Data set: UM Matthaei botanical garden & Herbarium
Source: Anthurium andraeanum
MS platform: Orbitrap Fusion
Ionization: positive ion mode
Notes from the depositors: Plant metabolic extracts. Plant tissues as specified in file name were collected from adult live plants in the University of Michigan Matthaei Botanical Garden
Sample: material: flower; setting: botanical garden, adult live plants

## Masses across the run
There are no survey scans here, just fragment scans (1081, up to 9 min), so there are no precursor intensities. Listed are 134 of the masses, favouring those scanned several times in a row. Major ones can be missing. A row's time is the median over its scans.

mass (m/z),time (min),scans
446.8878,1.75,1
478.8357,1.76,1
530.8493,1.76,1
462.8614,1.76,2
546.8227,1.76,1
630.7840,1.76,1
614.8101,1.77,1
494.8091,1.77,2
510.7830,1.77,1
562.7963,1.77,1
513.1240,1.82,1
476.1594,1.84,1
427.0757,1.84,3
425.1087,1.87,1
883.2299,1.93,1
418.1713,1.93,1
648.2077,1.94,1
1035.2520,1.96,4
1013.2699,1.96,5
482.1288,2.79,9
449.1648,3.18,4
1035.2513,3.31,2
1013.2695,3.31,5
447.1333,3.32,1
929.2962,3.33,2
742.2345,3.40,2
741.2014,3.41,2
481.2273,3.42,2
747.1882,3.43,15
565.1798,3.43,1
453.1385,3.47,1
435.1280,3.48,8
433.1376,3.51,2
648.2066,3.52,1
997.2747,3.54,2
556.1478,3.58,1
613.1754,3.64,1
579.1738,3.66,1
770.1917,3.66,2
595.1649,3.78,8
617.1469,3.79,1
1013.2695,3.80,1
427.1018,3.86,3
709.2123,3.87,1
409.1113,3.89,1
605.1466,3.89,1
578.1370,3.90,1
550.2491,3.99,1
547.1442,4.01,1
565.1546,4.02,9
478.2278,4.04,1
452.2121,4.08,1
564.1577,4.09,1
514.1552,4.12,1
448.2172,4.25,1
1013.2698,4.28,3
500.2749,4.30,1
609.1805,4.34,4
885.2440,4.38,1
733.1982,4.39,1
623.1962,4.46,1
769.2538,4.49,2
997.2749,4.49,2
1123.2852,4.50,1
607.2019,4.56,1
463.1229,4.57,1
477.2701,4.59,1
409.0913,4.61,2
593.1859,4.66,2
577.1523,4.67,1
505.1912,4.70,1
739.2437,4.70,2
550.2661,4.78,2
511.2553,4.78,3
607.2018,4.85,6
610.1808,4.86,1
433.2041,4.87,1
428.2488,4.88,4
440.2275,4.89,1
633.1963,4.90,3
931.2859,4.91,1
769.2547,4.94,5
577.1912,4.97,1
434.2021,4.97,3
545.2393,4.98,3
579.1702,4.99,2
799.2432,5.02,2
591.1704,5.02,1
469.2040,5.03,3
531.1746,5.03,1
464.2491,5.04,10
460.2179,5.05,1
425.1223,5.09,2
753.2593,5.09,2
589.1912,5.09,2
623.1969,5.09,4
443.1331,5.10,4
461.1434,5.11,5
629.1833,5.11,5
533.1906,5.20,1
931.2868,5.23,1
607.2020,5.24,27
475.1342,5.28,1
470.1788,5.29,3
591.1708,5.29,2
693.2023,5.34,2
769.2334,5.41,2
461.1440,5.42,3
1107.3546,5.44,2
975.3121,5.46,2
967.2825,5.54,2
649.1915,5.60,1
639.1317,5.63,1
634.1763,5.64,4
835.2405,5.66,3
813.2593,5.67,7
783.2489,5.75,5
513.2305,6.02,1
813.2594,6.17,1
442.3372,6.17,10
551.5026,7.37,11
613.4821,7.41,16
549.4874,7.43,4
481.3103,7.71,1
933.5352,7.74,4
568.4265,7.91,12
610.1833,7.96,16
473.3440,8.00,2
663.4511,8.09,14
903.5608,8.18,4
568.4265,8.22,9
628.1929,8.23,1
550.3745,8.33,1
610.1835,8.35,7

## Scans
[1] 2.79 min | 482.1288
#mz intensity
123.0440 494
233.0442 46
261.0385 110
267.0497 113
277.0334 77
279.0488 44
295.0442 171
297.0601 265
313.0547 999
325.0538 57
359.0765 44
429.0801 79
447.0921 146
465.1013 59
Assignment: C21H24NO12+; most likely C21H20O12 as [M+NH4]+. No structure assigned. Likely class: Flavonoids.
Fragment ions: 465.1013: C21H21O12+ (loss of NH3) | 447.0921: C21H19O11+ (loss of H2O + NH3) | 429.0801: C21H17O10+ (loss of 2 H2O + NH3) | 359.0765: C18H15O8+ | 313.0547: C13H13O9+ | 297.0601: C13H13O8+ | 295.0442: C13H11O8+ | 279.0488: C13H11O7+ | 277.0334: C13H9O7+ | 267.0497: C12H11O7+ | 261.0385: C13H9O6+ | 233.0442: C12H9O5+ | 123.0440: C7H7O2+

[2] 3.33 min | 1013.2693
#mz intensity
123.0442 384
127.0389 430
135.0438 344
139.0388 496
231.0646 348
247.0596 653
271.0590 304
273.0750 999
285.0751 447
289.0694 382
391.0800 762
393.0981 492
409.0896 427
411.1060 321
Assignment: C51H49O22+; most likely C51H48O22 as [M+H]+. No structure assigned. Likely class: Flavonoids.
Fragment ions: 411.1060: C22H19O8+ | 393.0981: C22H17O7+ | 391.0800: C22H15O7+ | 285.0751: C16H13O5+ | 273.0750: C15H13O5+ | 271.0590: C15H11O5+ | 247.0596: C13H11O5+ | 231.0646: C13H11O4+ | 139.0388: C7H7O3+ | 135.0438: C8H7O2+ | 127.0389: C6H7O3+ | 123.0442: C7H7O2+

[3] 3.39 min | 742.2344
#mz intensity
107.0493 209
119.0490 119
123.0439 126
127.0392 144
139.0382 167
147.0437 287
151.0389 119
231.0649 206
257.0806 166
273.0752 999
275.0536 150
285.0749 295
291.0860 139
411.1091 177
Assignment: [M+NH4]+ of C36H36O16; a weak lead is OCC1OC(OC2Cc3c(O)cc(O)c(C4c5c(O)cc(O)cc5OC(c5ccc(O)cc5)C4O)c3OC2c2ccc(O)c(O)c2)C(O)C(O)C1O or something close to it. Likely class: Flavonoids.
Fragment ions: 411.1091: C22H19O8+ | 291.0860: C15H15O6+ | 285.0749: C16H13O5+ | 273.0752: C15H13O5+ | 257.0806: C15H13O4+ | 231.0649: C13H11O4+ | 151.0389: C8H7O3+ | 147.0437: C9H7O2+ | 139.0382: C7H7O3+ | 127.0392: C6H7O3+ | 123.0439: C7H7O2+ | 119.0490: C8H7O+ | 107.0493: C7H7O+

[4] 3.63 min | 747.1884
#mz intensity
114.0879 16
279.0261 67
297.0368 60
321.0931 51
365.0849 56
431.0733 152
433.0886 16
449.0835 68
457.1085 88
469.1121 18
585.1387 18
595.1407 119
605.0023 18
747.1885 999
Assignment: This mass peaks at the same time as that of scan 3, and the two masses fit one molecule, C36H36O16, as [M+NH4]+ there and [M+Na]+ here. So this ion is probably C36H36NaO16+.
Fragment ions: 747.1885: precursor | 595.1407: C28H28NaO13+ | 449.0835: C22H18NaO9+ | 433.0886: C22H18NaO8+ | 431.0733: C22H16NaO8+ | 365.0849: C15H18NaO9+ | 297.0368: C14H10NaO6+ | 279.0261: C14H8NaO5+
Chance of each structure for C36H36O16 [M+Na]+: CC1OC(OC2C(c3ccc(O)c(O)c3)Oc3cc(O)cc(O)c3C2c2c(O)cc(O)c3c2OC(c2ccc(O)c(O)c2)C(O)C3)C(O)C(O)C1O: 0.10 | none of these: 0.90

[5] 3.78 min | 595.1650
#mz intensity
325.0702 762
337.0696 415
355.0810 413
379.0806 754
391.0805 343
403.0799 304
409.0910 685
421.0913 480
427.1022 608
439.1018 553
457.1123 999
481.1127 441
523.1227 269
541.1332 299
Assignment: [M+H]+ of Vicenin 2 (C27H30O15); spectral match. c1(O)ccc(-c2cc(=O)c3c(O)c(C4OC(CO)C(O)C(O)C4O)c(O)c(C4OC(CO)C(O)C(O)C4O)c3o2)cc1. (Flavonoids).
Fragment ions: 541.1332: C27H25O12+ (loss of 3 H2O) | 523.1227: C27H23O11+ | 481.1127: C25H21O10+ | 457.1123: C23H21O10+ | 427.1022: C22H19O9+ | 355.0810: C19H15O7+ | 337.0696: C19H13O6+ | 325.0702: C18H13O6+

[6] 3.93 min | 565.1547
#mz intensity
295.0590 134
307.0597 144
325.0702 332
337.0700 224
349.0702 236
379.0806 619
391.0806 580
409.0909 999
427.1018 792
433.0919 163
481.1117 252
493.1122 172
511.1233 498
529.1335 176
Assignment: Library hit: Isoschaftoside; C26H28O14; [M+H]+; O=c1cc(-c2ccc(O)cc2)oc2c(C3OC(CO)C(O)C(O)C3O)c(O)c(C3OCC(O)C(O)C3O)c(O)c12. Could also be Schaftoside (O=c1cc(-c2ccc(O)cc2)oc2c(C3OCC(O)C(O)C3O)c(O)c(C3OC(CO)C(O)C(O)C3O)c(O)c12). (Phenylpropanoids and polyketides > Flavonoids).
Fragment ions: 529.1335: C26H25O12+ (loss of 2 H2O) | 511.1233: C26H23O11+ (loss of 3 H2O) | 493.1122: C26H21O10+ | 481.1117: C25H21O10+ | 433.0919: C24H17O8+ | 427.1018: C22H19O9+ | 337.0700: C19H13O6+ | 325.0702: C18H13O6+ | 307.0597: C18H11O5+ | 295.0590: C17H11O5+

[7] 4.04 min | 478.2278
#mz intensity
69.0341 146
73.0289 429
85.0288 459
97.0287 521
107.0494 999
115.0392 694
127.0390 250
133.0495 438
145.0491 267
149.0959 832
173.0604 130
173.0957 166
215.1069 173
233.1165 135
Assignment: Putatively 4-(4-Hydroxyphenyl)-2-butanyl 6-O-[(4xi)-alpha-L-threo-pentofuranosyl]-beta-D-glucopyranoside (C21H32O11, [M+NH4]+): CC(CCc1ccc(O)cc1)OC1OC(COC2OC(CO)C(O)C2O)C(O)C(O)C1O Ambiguous: CC(CCc1ccc(O)cc1)OC1OC(COC2OCC(O)(CO)C2O)C(O)C(O)C1O fits too. Class: Lipids and lipid-like molecules > Fatty Acyls.
Fragment ions: 233.1165: C14H17O3+ | 215.1069: C14H15O2+ | 173.0957: C12H13O+ | 173.0604: C11H9O2+ | 149.0959: C10H13O+ | 145.0491: C6H9O4+ | 133.0495: C5H9O4+ | 127.0390: C6H7O3+ | 115.0392: C5H7O3+ | 107.0494: C7H7O+ | 97.0287: C5H5O2+ | 85.0288: C4H5O2+ | 73.0289: C3H5O2+ | 69.0341: C4H5O+

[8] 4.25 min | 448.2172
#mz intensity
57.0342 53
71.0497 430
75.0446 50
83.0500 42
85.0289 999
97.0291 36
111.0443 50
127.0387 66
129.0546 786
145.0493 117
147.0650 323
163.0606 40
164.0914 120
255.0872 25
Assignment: [M+NH4]+ of C20H30O10; a weak lead is CC1OC(OC2C(O)C(CO)OC(OCCc3ccccc3)C2O)C(O)C(O)C1O or something close to it. Likely class: Organooxygen compounds.
Fragment ions: 164.0914: C6H14NO4+ | 163.0606: C6H11O5+ | 147.0650: C6H11O4+ | 145.0493: C6H9O4+ | 129.0546: C6H9O3+ | 127.0387: C6H7O3+ | 111.0443: C6H7O2+ | 85.0289: C4H5O2+ | 83.0500: C5H7O+ | 75.0446: C3H7O2+ | 71.0497: C4H7O+ | 57.0342: C3H5O+

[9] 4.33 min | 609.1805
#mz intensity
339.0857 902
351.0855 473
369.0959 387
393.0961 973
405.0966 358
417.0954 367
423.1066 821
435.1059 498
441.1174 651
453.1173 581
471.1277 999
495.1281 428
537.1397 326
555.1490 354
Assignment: [M+H]+ of C28H32O15; a weak lead is COc1ccc(-c2cc(=O)c3c(O)c(C4OC(CO)C(O)C(O)C4O)c(O)c(C4OC(CO)C(O)C(O)C4O)c3o2)cc1 or something close to it.
Fragment ions: 555.1490: C28H27O12+ (loss of 3 H2O) | 537.1397: C28H25O11+ | 495.1281: C26H23O10+ | 471.1277: C24H23O10+ | 441.1174: C23H21O9+ | 369.0959: C20H17O7+ | 351.0855: C20H15O6+ | 339.0857: C19H15O6+
Chance of each structure for C28H32O15 [M+H]+: COc1ccc(-c2cc(=O)c3c(O)c(C4OC(CO)C(O)C(O)C4O)c(O)c(C4OC(CO)C(O)C(O)C4O)c3o2)cc1: 0.19 | 3,6-Diglucopyranosyl-5,7-dihydroxy-4'-methoxyflavone, COc1ccc(-c2oc3cc(O)c(C4OC(CO)C(O)C(O)C4O)c(O)c3c(=O)c2C2OC(CO)C(O)C(O)C2O)cc1: 0.10 | none of these: 0.71

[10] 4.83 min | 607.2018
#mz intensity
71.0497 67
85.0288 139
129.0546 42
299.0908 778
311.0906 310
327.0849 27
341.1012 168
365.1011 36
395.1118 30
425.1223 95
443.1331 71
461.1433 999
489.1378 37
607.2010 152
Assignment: Likely embinin, COc1ccc(-c2cc(=O)c3c(O)c(C4OC(CO)C(O)C(O)C4OC4OC(C)C(O)C(O)C4O)c(OC)cc3o2)cc1 or a close isomer (C29H34O14, [M+H]+).
Fragment ions: 607.2010: precursor | 461.1433: C23H25O10+ | 443.1331: C23H23O9+ | 425.1223: C23H21O8+ | 341.1012: C19H17O6+ | 311.0906: C18H15O5+ | 299.0908: C17H15O5+ | 129.0546: C6H9O3+ | 85.0288: C4H5O2+ | 71.0497: C4H7O+

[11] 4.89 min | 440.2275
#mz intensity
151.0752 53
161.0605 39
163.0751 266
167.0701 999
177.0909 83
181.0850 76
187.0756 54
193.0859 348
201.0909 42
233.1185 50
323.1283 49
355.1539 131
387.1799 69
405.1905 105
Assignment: [M+NH4]+ of C22H30O8; best candidate, uncertain: 5,5'-Dimethoxysecoisolariciresinol, COc1cc(CC(CO)C(CO)Cc2cc(OC)c(O)c(OC)c2)cc(OC)c1O. Likely class: Dibenzylbutane lignans.
Fragment ions: 405.1905: C22H29O7+ (loss of H2O + NH3) | 387.1799: C22H27O6+ (loss of 2 H2O + NH3) | 355.1539: C21H23O5+ | 323.1283: C20H19O4+ | 233.1185: C14H17O3+ | 201.0909: C13H13O2+ | 193.0859: C11H13O3+ | 187.0756: C12H11O2+ | 177.0909: C11H13O2+ | 167.0701: C9H11O3+ | 163.0751: C10H11O2+ | 151.0752: C9H11O2+
Chance of each structure for C22H30O8 [M+NH4]+: 5,5'-Dimethoxysecoisolariciresinol, COc1cc(CC(CO)C(CO)Cc2cc(OC)c(O)c(OC)c2)cc(OC)c1O: 0.53 | none of these: 0.47

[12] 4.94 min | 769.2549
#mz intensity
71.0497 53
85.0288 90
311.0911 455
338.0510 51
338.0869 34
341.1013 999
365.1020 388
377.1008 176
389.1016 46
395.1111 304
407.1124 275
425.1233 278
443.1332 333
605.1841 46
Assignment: C35H45O19+; most likely C35H44O19 as [M+H]+. No structure assigned. Likely class: Flavonoids.
Fragment ions: 605.1841: C29H33O14+ | 443.1332: C23H23O9+ | 425.1233: C23H21O8+ | 407.1124: C23H19O7+ | 395.1111: C22H19O7+ | 389.1016: C23H17O6+ | 377.1008: C22H17O6+ | 365.1020: C21H17O6+ | 341.1013: C19H17O6+ | 311.0911: C18H15O5+ | 85.0288: C4H5O2+ | 71.0497: C4H7O+
Chance of each structure for C35H44O19 [M+H]+: COc1ccc(-c2cc(=O)c3c(O)c(C4OC(CO)C(O)C(O)C4OC4OC(CO)C(O)C(O)C4OC4OC(C)C(O)C(O)C4O)c(OC)cc3o2)cc1 (in silico): 0.06 | COc1ccc(-c2cc(=O)c3c(O)c(C4OC(CO)C(O)C(OC5OC(CO)C(O)C(O)C5O)C4OC4OC(C)C(O)C(O)C4O)c(OC)cc3o2)cc1 (in silico): 0.06 | none of these: 0.88

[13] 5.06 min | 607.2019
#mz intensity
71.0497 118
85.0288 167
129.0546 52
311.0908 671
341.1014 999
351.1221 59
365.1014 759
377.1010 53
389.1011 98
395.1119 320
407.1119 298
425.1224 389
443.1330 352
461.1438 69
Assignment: C29H34O14, seen as [M+H]+. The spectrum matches embinin, COc1ccc(-c2cc(=O)c3c(O)c(C4OC(CO)C(O)C(O)C4OC4OC(C)C(O)C(O)C4O)c(OC)cc3o2)cc1 (MSI level 2). Stereochemistry is not determined. (Phenylpropanoids and polyketides > Flavonoids).
Fragment ions: 443.1330: C23H23O9+ | 425.1224: C23H21O8+ | 395.1119: C22H19O7+ | 365.1014: C21H17O6+ | 351.1221: C21H19O5+ | 341.1014: C19H17O6+ | 311.0908: C18H15O5+ | 129.0546: C6H9O3+ | 85.0288: C4H5O2+ | 71.0497: C4H7O+

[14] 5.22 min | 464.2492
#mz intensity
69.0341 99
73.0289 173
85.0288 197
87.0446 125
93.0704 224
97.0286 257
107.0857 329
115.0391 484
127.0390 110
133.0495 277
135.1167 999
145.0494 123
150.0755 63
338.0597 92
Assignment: C21H34O10, [M+NH4]+: CC1(C)C2CC=C(COC3OC(COC4OCC(O)(CO)C4O)C(O)C(O)C3O)C1C2 or an isomer (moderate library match). The isomer [(1S,5R)-6,6-Dimethylbicyclo[3.1.1]hept-2-en-2-yl]methyl 6-O-alpha-L-arabinopyranosyl-beta-D-glucopyranoside (CC1(C)C2CC=C(COC3OC(COC4OCC(O)C(O)C4O)C(O)C(O)C3O)C1C2) fits about as well. Compound class: Prenol lipids.
Fragment ions: 150.0755: C5H12NO4+ | 145.0494: C6H9O4+ | 135.1167: C10H15+ | 133.0495: C5H9O4+ | 127.0390: C6H7O3+ | 115.0391: C5H7O3+ | 107.0857: C8H11+ | 97.0286: C5H5O2+ | 93.0704: C7H9+ | 87.0446: C4H7O2+ | 85.0288: C4H5O2+ | 73.0289: C3H5O2+ | 69.0341: C4H5O+

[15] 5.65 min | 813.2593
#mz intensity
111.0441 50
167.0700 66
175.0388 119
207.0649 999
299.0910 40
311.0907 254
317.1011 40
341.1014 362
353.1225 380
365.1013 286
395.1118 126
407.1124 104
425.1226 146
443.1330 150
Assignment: C40H45O18+; most likely C40H44O18 as [M+H]+. No structure assigned. Likely class: Flavonoids.
Fragment ions: 443.1330: C23H23O9+ | 425.1226: C23H21O8+ | 407.1124: C23H19O7+ | 395.1118: C22H19O7+ | 365.1013: C21H17O6+ | 353.1225: C17H21O8+ | 341.1014: C19H17O6+ | 311.0907: C18H15O5+ | 299.0910: C17H15O5+ | 207.0649: C11H11O4+ | 175.0388: C10H7O3+ | 167.0700: C9H11O3+ | 111.0441: C6H7O2+

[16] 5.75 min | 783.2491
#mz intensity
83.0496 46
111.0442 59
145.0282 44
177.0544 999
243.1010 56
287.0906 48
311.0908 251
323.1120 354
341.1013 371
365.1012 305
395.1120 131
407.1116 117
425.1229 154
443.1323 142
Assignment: C39H43O17+; most likely C39H42O17 as [M+H]+. No structure assigned. Likely class: Flavonoids.
Fragment ions: 443.1323: C23H23O9+ | 425.1229: C23H21O8+ | 407.1116: C23H19O7+ | 395.1120: C22H19O7+ | 365.1012: C21H17O6+ | 341.1013: C19H17O6+ | 323.1120: C16H19O7+ | 311.0908: C18H15O5+ | 287.0906: C16H15O5+ | 243.1010: C15H15O3+ | 177.0544: C10H9O3+ | 145.0282: C9H5O2+ | 111.0442: C6H7O2+ | 83.0496: C5H7O+
Chance of each structure for C39H42O17 [M+H]+: COc1ccc(-c2cc(=O)c3c(O)c(C4OC(CO)C(O)C(O)C4OC4OC(C)C(OC(=O)C=Cc5ccc(O)c(OC)c5)C(O)C4O)c(OC)cc3o2)cc1 (in silico): 0.09 | COc1ccc(-c2cc(=O)c3c(O)c(C4OC(CO)C(O)C(O)C4OC4OC(C)C(O)C(O)C4OC(=O)C=Cc4ccc(O)c(OC)c4)c(OC)cc3o2)cc1 (in silico): 0.03 | none of these: 0.88

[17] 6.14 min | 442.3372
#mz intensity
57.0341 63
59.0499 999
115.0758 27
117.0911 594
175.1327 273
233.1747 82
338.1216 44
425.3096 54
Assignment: Likely PPG (7), CC(O)COC(C)COC(C)COC(C)COC(C)COC(C)COC(C)CO (C21H44O8, [M+NH4]+). Likely class: Organooxygen compounds.
Fragment ions: 425.3096: C21H45O8+ (loss of NH3) | 233.1747: C12H25O4+ | 175.1327: C9H19O3+ | 117.0911: C6H13O2+ | 59.0499: C3H7O+ | 57.0341: C3H5O+
Chance of each structure for C21H44O8 [M+NH4]+: PPG (7), CC(O)COC(C)COC(C)COC(C)COC(C)COC(C)COC(C)CO: 0.86 | CC(O)COCC(C)OCC(C)OCC(C)OCC(C)OCC(C)OCC(C)O: 0.03 | none of these: 0.11

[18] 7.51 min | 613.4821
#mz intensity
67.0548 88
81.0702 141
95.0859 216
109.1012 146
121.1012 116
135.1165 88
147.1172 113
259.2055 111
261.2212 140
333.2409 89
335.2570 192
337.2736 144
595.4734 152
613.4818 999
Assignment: C39H65O5+; most likely C39H64O5 as [M+H]+. No structure assigned. Likely class: Glycerolipids.
Fragment ions: 613.4818: precursor | 595.4734: C39H63O4+ (loss of H2O) | 337.2736: C21H37O3+ | 335.2570: C21H35O3+ | 261.2212: C18H29O+ | 259.2055: C18H27O+ | 147.1172: C11H15+ | 135.1165: C10H15+ | 121.1012: C9H13+ | 109.1012: C8H13+ | 95.0859: C7H11+ | 81.0702: C6H9+ | 67.0548: C5H7+

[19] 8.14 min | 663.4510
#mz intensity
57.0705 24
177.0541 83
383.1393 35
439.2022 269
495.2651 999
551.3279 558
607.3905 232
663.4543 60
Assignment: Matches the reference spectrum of Tris(2,4-di-tert-butylphenyl)phosphate. Formula C42H63O4P, ion [M+H]+, structure CC(C)(C)c1ccc(OP(=O)(Oc2ccc(C(C)(C)C)cc2C(C)(C)C)Oc2ccc(C(C)(C)C)cc2C(C)(C)C)c(C(C)(C)C)c1. Compound class: Organic phosphoric acids and derivatives.
Fragment ions: 663.4543: precursor | 607.3905: C38H56O4P+ (loss of C4H8) | 551.3279: C34H48O4P+ | 495.2651: C30H40O4P+ | 439.2022: C26H32O4P+ | 383.1393: C22H24O4P+

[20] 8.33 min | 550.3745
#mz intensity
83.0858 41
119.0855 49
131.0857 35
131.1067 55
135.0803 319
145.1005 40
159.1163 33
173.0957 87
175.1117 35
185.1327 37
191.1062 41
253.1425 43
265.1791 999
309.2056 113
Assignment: [M+NH4]+ of C31H48O7; best candidate, uncertain: CCCCOCCOCC(O)COc1ccc(C(C)(C)c2ccc(OCC(O)COCCCC)cc2)cc1. Likely class: Benzene and substituted derivatives.
Fragment ions: 309.2056: C18H29O4+ | 265.1791: C16H25O3+ | 253.1425: C14H21O4+ | 191.1062: C12H15O2+ | 173.0957: C12H13O+ | 135.0803: C9H11O+ | 131.1067: C7H15O2+ | 119.0855: C9H11+ | 83.0858: C6H11+
Chance of each structure for C31H48O7 [M+NH4]+: CCCCOCCOCC(O)COc1ccc(C(C)(C)c2ccc(OCC(O)COCCCC)cc2)cc1: 0.62 | CC(C)COCCOCC(O)COc1ccc(C(C)(C)c2ccc(OCC(O)COCC(C)C)cc2)cc1 (in silico): 0.03 | none of these: 0.35

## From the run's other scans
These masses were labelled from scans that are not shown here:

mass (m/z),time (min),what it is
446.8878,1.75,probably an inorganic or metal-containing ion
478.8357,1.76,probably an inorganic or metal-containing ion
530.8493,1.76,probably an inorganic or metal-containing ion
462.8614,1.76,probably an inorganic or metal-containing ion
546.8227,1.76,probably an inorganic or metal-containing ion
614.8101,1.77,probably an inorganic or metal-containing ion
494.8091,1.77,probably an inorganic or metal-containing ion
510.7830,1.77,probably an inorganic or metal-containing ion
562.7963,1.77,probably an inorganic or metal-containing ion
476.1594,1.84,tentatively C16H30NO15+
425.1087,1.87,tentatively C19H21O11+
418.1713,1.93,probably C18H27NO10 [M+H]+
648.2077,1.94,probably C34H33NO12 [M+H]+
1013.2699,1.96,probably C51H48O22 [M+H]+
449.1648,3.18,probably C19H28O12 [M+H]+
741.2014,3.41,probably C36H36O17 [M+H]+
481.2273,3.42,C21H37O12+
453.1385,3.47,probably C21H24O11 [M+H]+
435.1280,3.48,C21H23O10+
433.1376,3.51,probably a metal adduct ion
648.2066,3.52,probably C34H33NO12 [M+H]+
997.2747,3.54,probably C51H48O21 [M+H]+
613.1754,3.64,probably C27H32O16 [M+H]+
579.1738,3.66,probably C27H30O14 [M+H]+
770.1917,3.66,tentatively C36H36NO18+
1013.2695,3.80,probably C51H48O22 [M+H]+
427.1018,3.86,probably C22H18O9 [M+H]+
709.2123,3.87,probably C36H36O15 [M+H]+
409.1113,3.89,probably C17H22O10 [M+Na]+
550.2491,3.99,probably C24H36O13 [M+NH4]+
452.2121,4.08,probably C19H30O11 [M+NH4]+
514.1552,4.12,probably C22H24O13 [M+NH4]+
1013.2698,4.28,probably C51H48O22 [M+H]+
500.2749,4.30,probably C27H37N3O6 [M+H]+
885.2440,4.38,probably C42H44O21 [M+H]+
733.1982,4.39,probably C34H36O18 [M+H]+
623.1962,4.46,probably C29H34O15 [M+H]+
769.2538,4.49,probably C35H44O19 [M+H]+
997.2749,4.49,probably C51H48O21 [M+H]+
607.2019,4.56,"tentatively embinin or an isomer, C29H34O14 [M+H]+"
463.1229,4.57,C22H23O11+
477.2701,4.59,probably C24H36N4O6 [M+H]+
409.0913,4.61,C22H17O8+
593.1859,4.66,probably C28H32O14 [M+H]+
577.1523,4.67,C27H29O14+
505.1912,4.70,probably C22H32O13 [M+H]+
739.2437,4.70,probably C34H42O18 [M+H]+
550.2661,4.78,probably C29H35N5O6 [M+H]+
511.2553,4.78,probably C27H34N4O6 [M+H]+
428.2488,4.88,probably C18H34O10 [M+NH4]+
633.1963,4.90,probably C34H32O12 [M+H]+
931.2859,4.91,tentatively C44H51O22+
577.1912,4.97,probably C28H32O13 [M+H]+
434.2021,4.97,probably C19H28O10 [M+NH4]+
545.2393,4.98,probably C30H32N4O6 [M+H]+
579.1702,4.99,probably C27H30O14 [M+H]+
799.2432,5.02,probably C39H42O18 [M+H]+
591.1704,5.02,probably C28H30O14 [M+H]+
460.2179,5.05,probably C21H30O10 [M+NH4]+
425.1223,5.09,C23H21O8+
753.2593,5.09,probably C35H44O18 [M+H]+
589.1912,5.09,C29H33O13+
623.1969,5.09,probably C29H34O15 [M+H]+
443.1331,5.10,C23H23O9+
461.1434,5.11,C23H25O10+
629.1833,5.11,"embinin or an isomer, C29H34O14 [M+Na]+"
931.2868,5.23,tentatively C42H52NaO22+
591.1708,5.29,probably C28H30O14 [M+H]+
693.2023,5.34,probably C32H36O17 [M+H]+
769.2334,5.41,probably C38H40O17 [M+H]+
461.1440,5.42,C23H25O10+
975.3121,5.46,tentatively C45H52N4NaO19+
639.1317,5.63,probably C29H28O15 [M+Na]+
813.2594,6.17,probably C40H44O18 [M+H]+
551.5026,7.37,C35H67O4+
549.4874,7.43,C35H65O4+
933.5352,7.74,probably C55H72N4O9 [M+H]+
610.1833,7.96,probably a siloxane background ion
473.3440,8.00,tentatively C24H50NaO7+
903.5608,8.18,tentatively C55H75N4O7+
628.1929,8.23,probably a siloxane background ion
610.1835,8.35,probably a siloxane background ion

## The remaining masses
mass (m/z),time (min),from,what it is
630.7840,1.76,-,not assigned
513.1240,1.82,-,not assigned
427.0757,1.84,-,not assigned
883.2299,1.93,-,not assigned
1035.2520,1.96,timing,probably [M+Na]+ of the molecule that gives 1013.2699 (C51H48O22)
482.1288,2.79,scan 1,probably C21H20O12 [M+NH4]+
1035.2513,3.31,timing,probably [M+Na]+ of the molecule that gives 1013.2695 (C51H48O22)
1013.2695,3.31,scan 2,probably C51H48O22 [M+H]+
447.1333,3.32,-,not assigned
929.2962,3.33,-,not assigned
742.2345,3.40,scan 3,"tentatively OCC1OC(OC2Cc3c(O)cc(O)c(C4c5c(O)cc(O)cc5OC(c5ccc(O)cc5)C4O)c3OC2c2ccc(O)c(O)c2)C(O)C(O)C1O or an isomer, C36H36O16 [M+NH4]+"
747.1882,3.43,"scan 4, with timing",probably [M+Na]+ of the molecule that gives 742.2345 (C36H36O16)
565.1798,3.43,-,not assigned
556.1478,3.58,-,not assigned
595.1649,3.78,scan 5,"putatively Vicenin 2, C27H30O15 [M+H]+"
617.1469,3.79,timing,probably [M+Na]+ of the molecule that gives 595.1649 (putatively Vicenin 2)
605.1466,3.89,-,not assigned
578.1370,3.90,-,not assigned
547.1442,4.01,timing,probably [M+H-H2O]+ of the molecule that gives 565.1546 (putatively Isoschaftoside or an isomer)
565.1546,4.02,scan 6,"putatively Isoschaftoside or an isomer, C26H28O14 [M+H]+"
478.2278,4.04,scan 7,"putatively 4-(4-Hydroxyphenyl)-2-butanyl 6-O-[(4xi)-alpha-L-threo-pentofuranosyl]-beta-D-glucopyranoside or an isomer, C21H32O11 [M+NH4]+"
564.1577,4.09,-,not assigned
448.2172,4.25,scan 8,"tentatively CC1OC(OC2C(O)C(CO)OC(OCCc3ccccc3)C2O)C(O)C(O)C1O or an isomer, C20H30O10 [M+NH4]+"
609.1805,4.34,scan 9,"tentatively COc1ccc(-c2cc(=O)c3c(O)c(C4OC(CO)C(O)C(O)C4O)c(O)c(C4OC(CO)C(O)C(O)C4O)c3o2)cc1 or an isomer, C28H32O15 [M+H]+"
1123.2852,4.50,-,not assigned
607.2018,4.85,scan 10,"likely embinin or an isomer, C29H34O14 [M+H]+"
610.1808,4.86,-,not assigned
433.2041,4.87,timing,probably [M+Na]+ of the molecule that gives 428.2488 (C18H34O10)
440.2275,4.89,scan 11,"tentatively 5,5'-Dimethoxysecoisolariciresinol, C22H30O8 [M+NH4]+"
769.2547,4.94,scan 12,probably C35H44O19 [M+H]+
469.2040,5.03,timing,probably [M+Na]+ of the molecule that gives 464.2491 (C21H34O10)
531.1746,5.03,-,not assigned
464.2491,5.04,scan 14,"tentatively CC1(C)C2CC=C(COC3OC(COC4OCC(O)(CO)C4O)C(O)C(O)C3O)C1C2 or an isomer, C21H34O10 [M+NH4]+"
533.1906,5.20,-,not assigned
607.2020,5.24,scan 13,"putatively embinin or an isomer, C29H34O14 [M+H]+"
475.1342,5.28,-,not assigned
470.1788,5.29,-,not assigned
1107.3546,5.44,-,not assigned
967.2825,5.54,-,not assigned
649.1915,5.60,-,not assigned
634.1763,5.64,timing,probably [M+NH4]+ of the molecule that gives 639.1317 (C29H28O15)
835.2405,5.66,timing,probably [M+Na]+ of the molecule that gives 813.2593 (C40H44O18)
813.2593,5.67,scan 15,probably C40H44O18 [M+H]+
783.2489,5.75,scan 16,probably C39H42O17 [M+H]+
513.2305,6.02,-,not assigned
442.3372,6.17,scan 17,"likely PPG (7), C21H44O8 [M+NH4]+, usually a lab contaminant"
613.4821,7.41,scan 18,probably C39H64O5 [M+H]+
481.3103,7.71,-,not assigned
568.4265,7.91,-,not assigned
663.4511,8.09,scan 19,"putatively Tris(2,4-di-tert-butylphenyl)phosphate, C42H63O4P [M+H]+, usually a lab contaminant"
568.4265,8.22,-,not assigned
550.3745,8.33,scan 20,"tentatively CCCCOCCOCC(O)COc1ccc(C(C)(C)c2ccc(OCC(O)COCCCC)cc2)cc1, C31H48O7 [M+NH4]+, usually a lab contaminant"

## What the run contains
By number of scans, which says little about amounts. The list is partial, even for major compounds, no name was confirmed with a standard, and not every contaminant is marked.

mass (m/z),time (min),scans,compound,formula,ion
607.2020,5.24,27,putatively embinin or an isomer,C29H34O14,[M+H]+
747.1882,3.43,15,tentatively OCC1OC(OC2Cc3c(O)cc(O)c(C4c5c(O)cc(O)cc5OC(c5ccc(O)cc5)C4O)c3OC2c2ccc(O)c(O)c2)C(O)C(O)C1O or an isomer,C36H36O16,probably [M+Na]+
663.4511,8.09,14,"putatively Tris(2,4-di-tert-butylphenyl)phosphate, usually a lab contaminant",C42H63O4P,[M+H]+
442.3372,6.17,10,"likely PPG (7), usually a lab contaminant",C21H44O8,[M+NH4]+
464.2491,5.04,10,tentatively CC1(C)C2CC=C(COC3OC(COC4OCC(O)(CO)C4O)C(O)C(O)C3O)C1C2 or an isomer,C21H34O10,[M+NH4]+
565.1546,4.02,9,putatively Isoschaftoside or an isomer,C26H28O14,[M+H]+
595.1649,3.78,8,putatively Vicenin 2,C27H30O15,[M+H]+
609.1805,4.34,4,tentatively COc1ccc(-c2cc(=O)c3c(O)c(C4OC(CO)C(O)C(O)C4O)c(O)c(C4OC(CO)C(O)C(O)C4O)c3o2)cc1 or an isomer,C28H32O15,[M+H]+
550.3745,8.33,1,"tentatively CCCCOCCOCC(O)COc1ccc(C(C)(C)c2ccc(OCC(O)COCCCC)cc2)cc1, usually a lab contaminant",C31H48O7,[M+NH4]+
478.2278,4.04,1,putatively 4-(4-Hydroxyphenyl)-2-butanyl 6-O-[(4xi)-alpha-L-threo-pentofuranosyl]-beta-D-glucopyranoside or an isomer,C21H32O11,[M+NH4]+
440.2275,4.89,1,"tentatively 5,5'-Dimethoxysecoisolariciresinol",C22H30O8,[M+NH4]+
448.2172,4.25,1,tentatively CC1OC(OC2C(O)C(CO)OC(OCCc3ccccc3)C2O)C(O)C(O)C1O or an isomer,C20H30O10,[M+NH4]+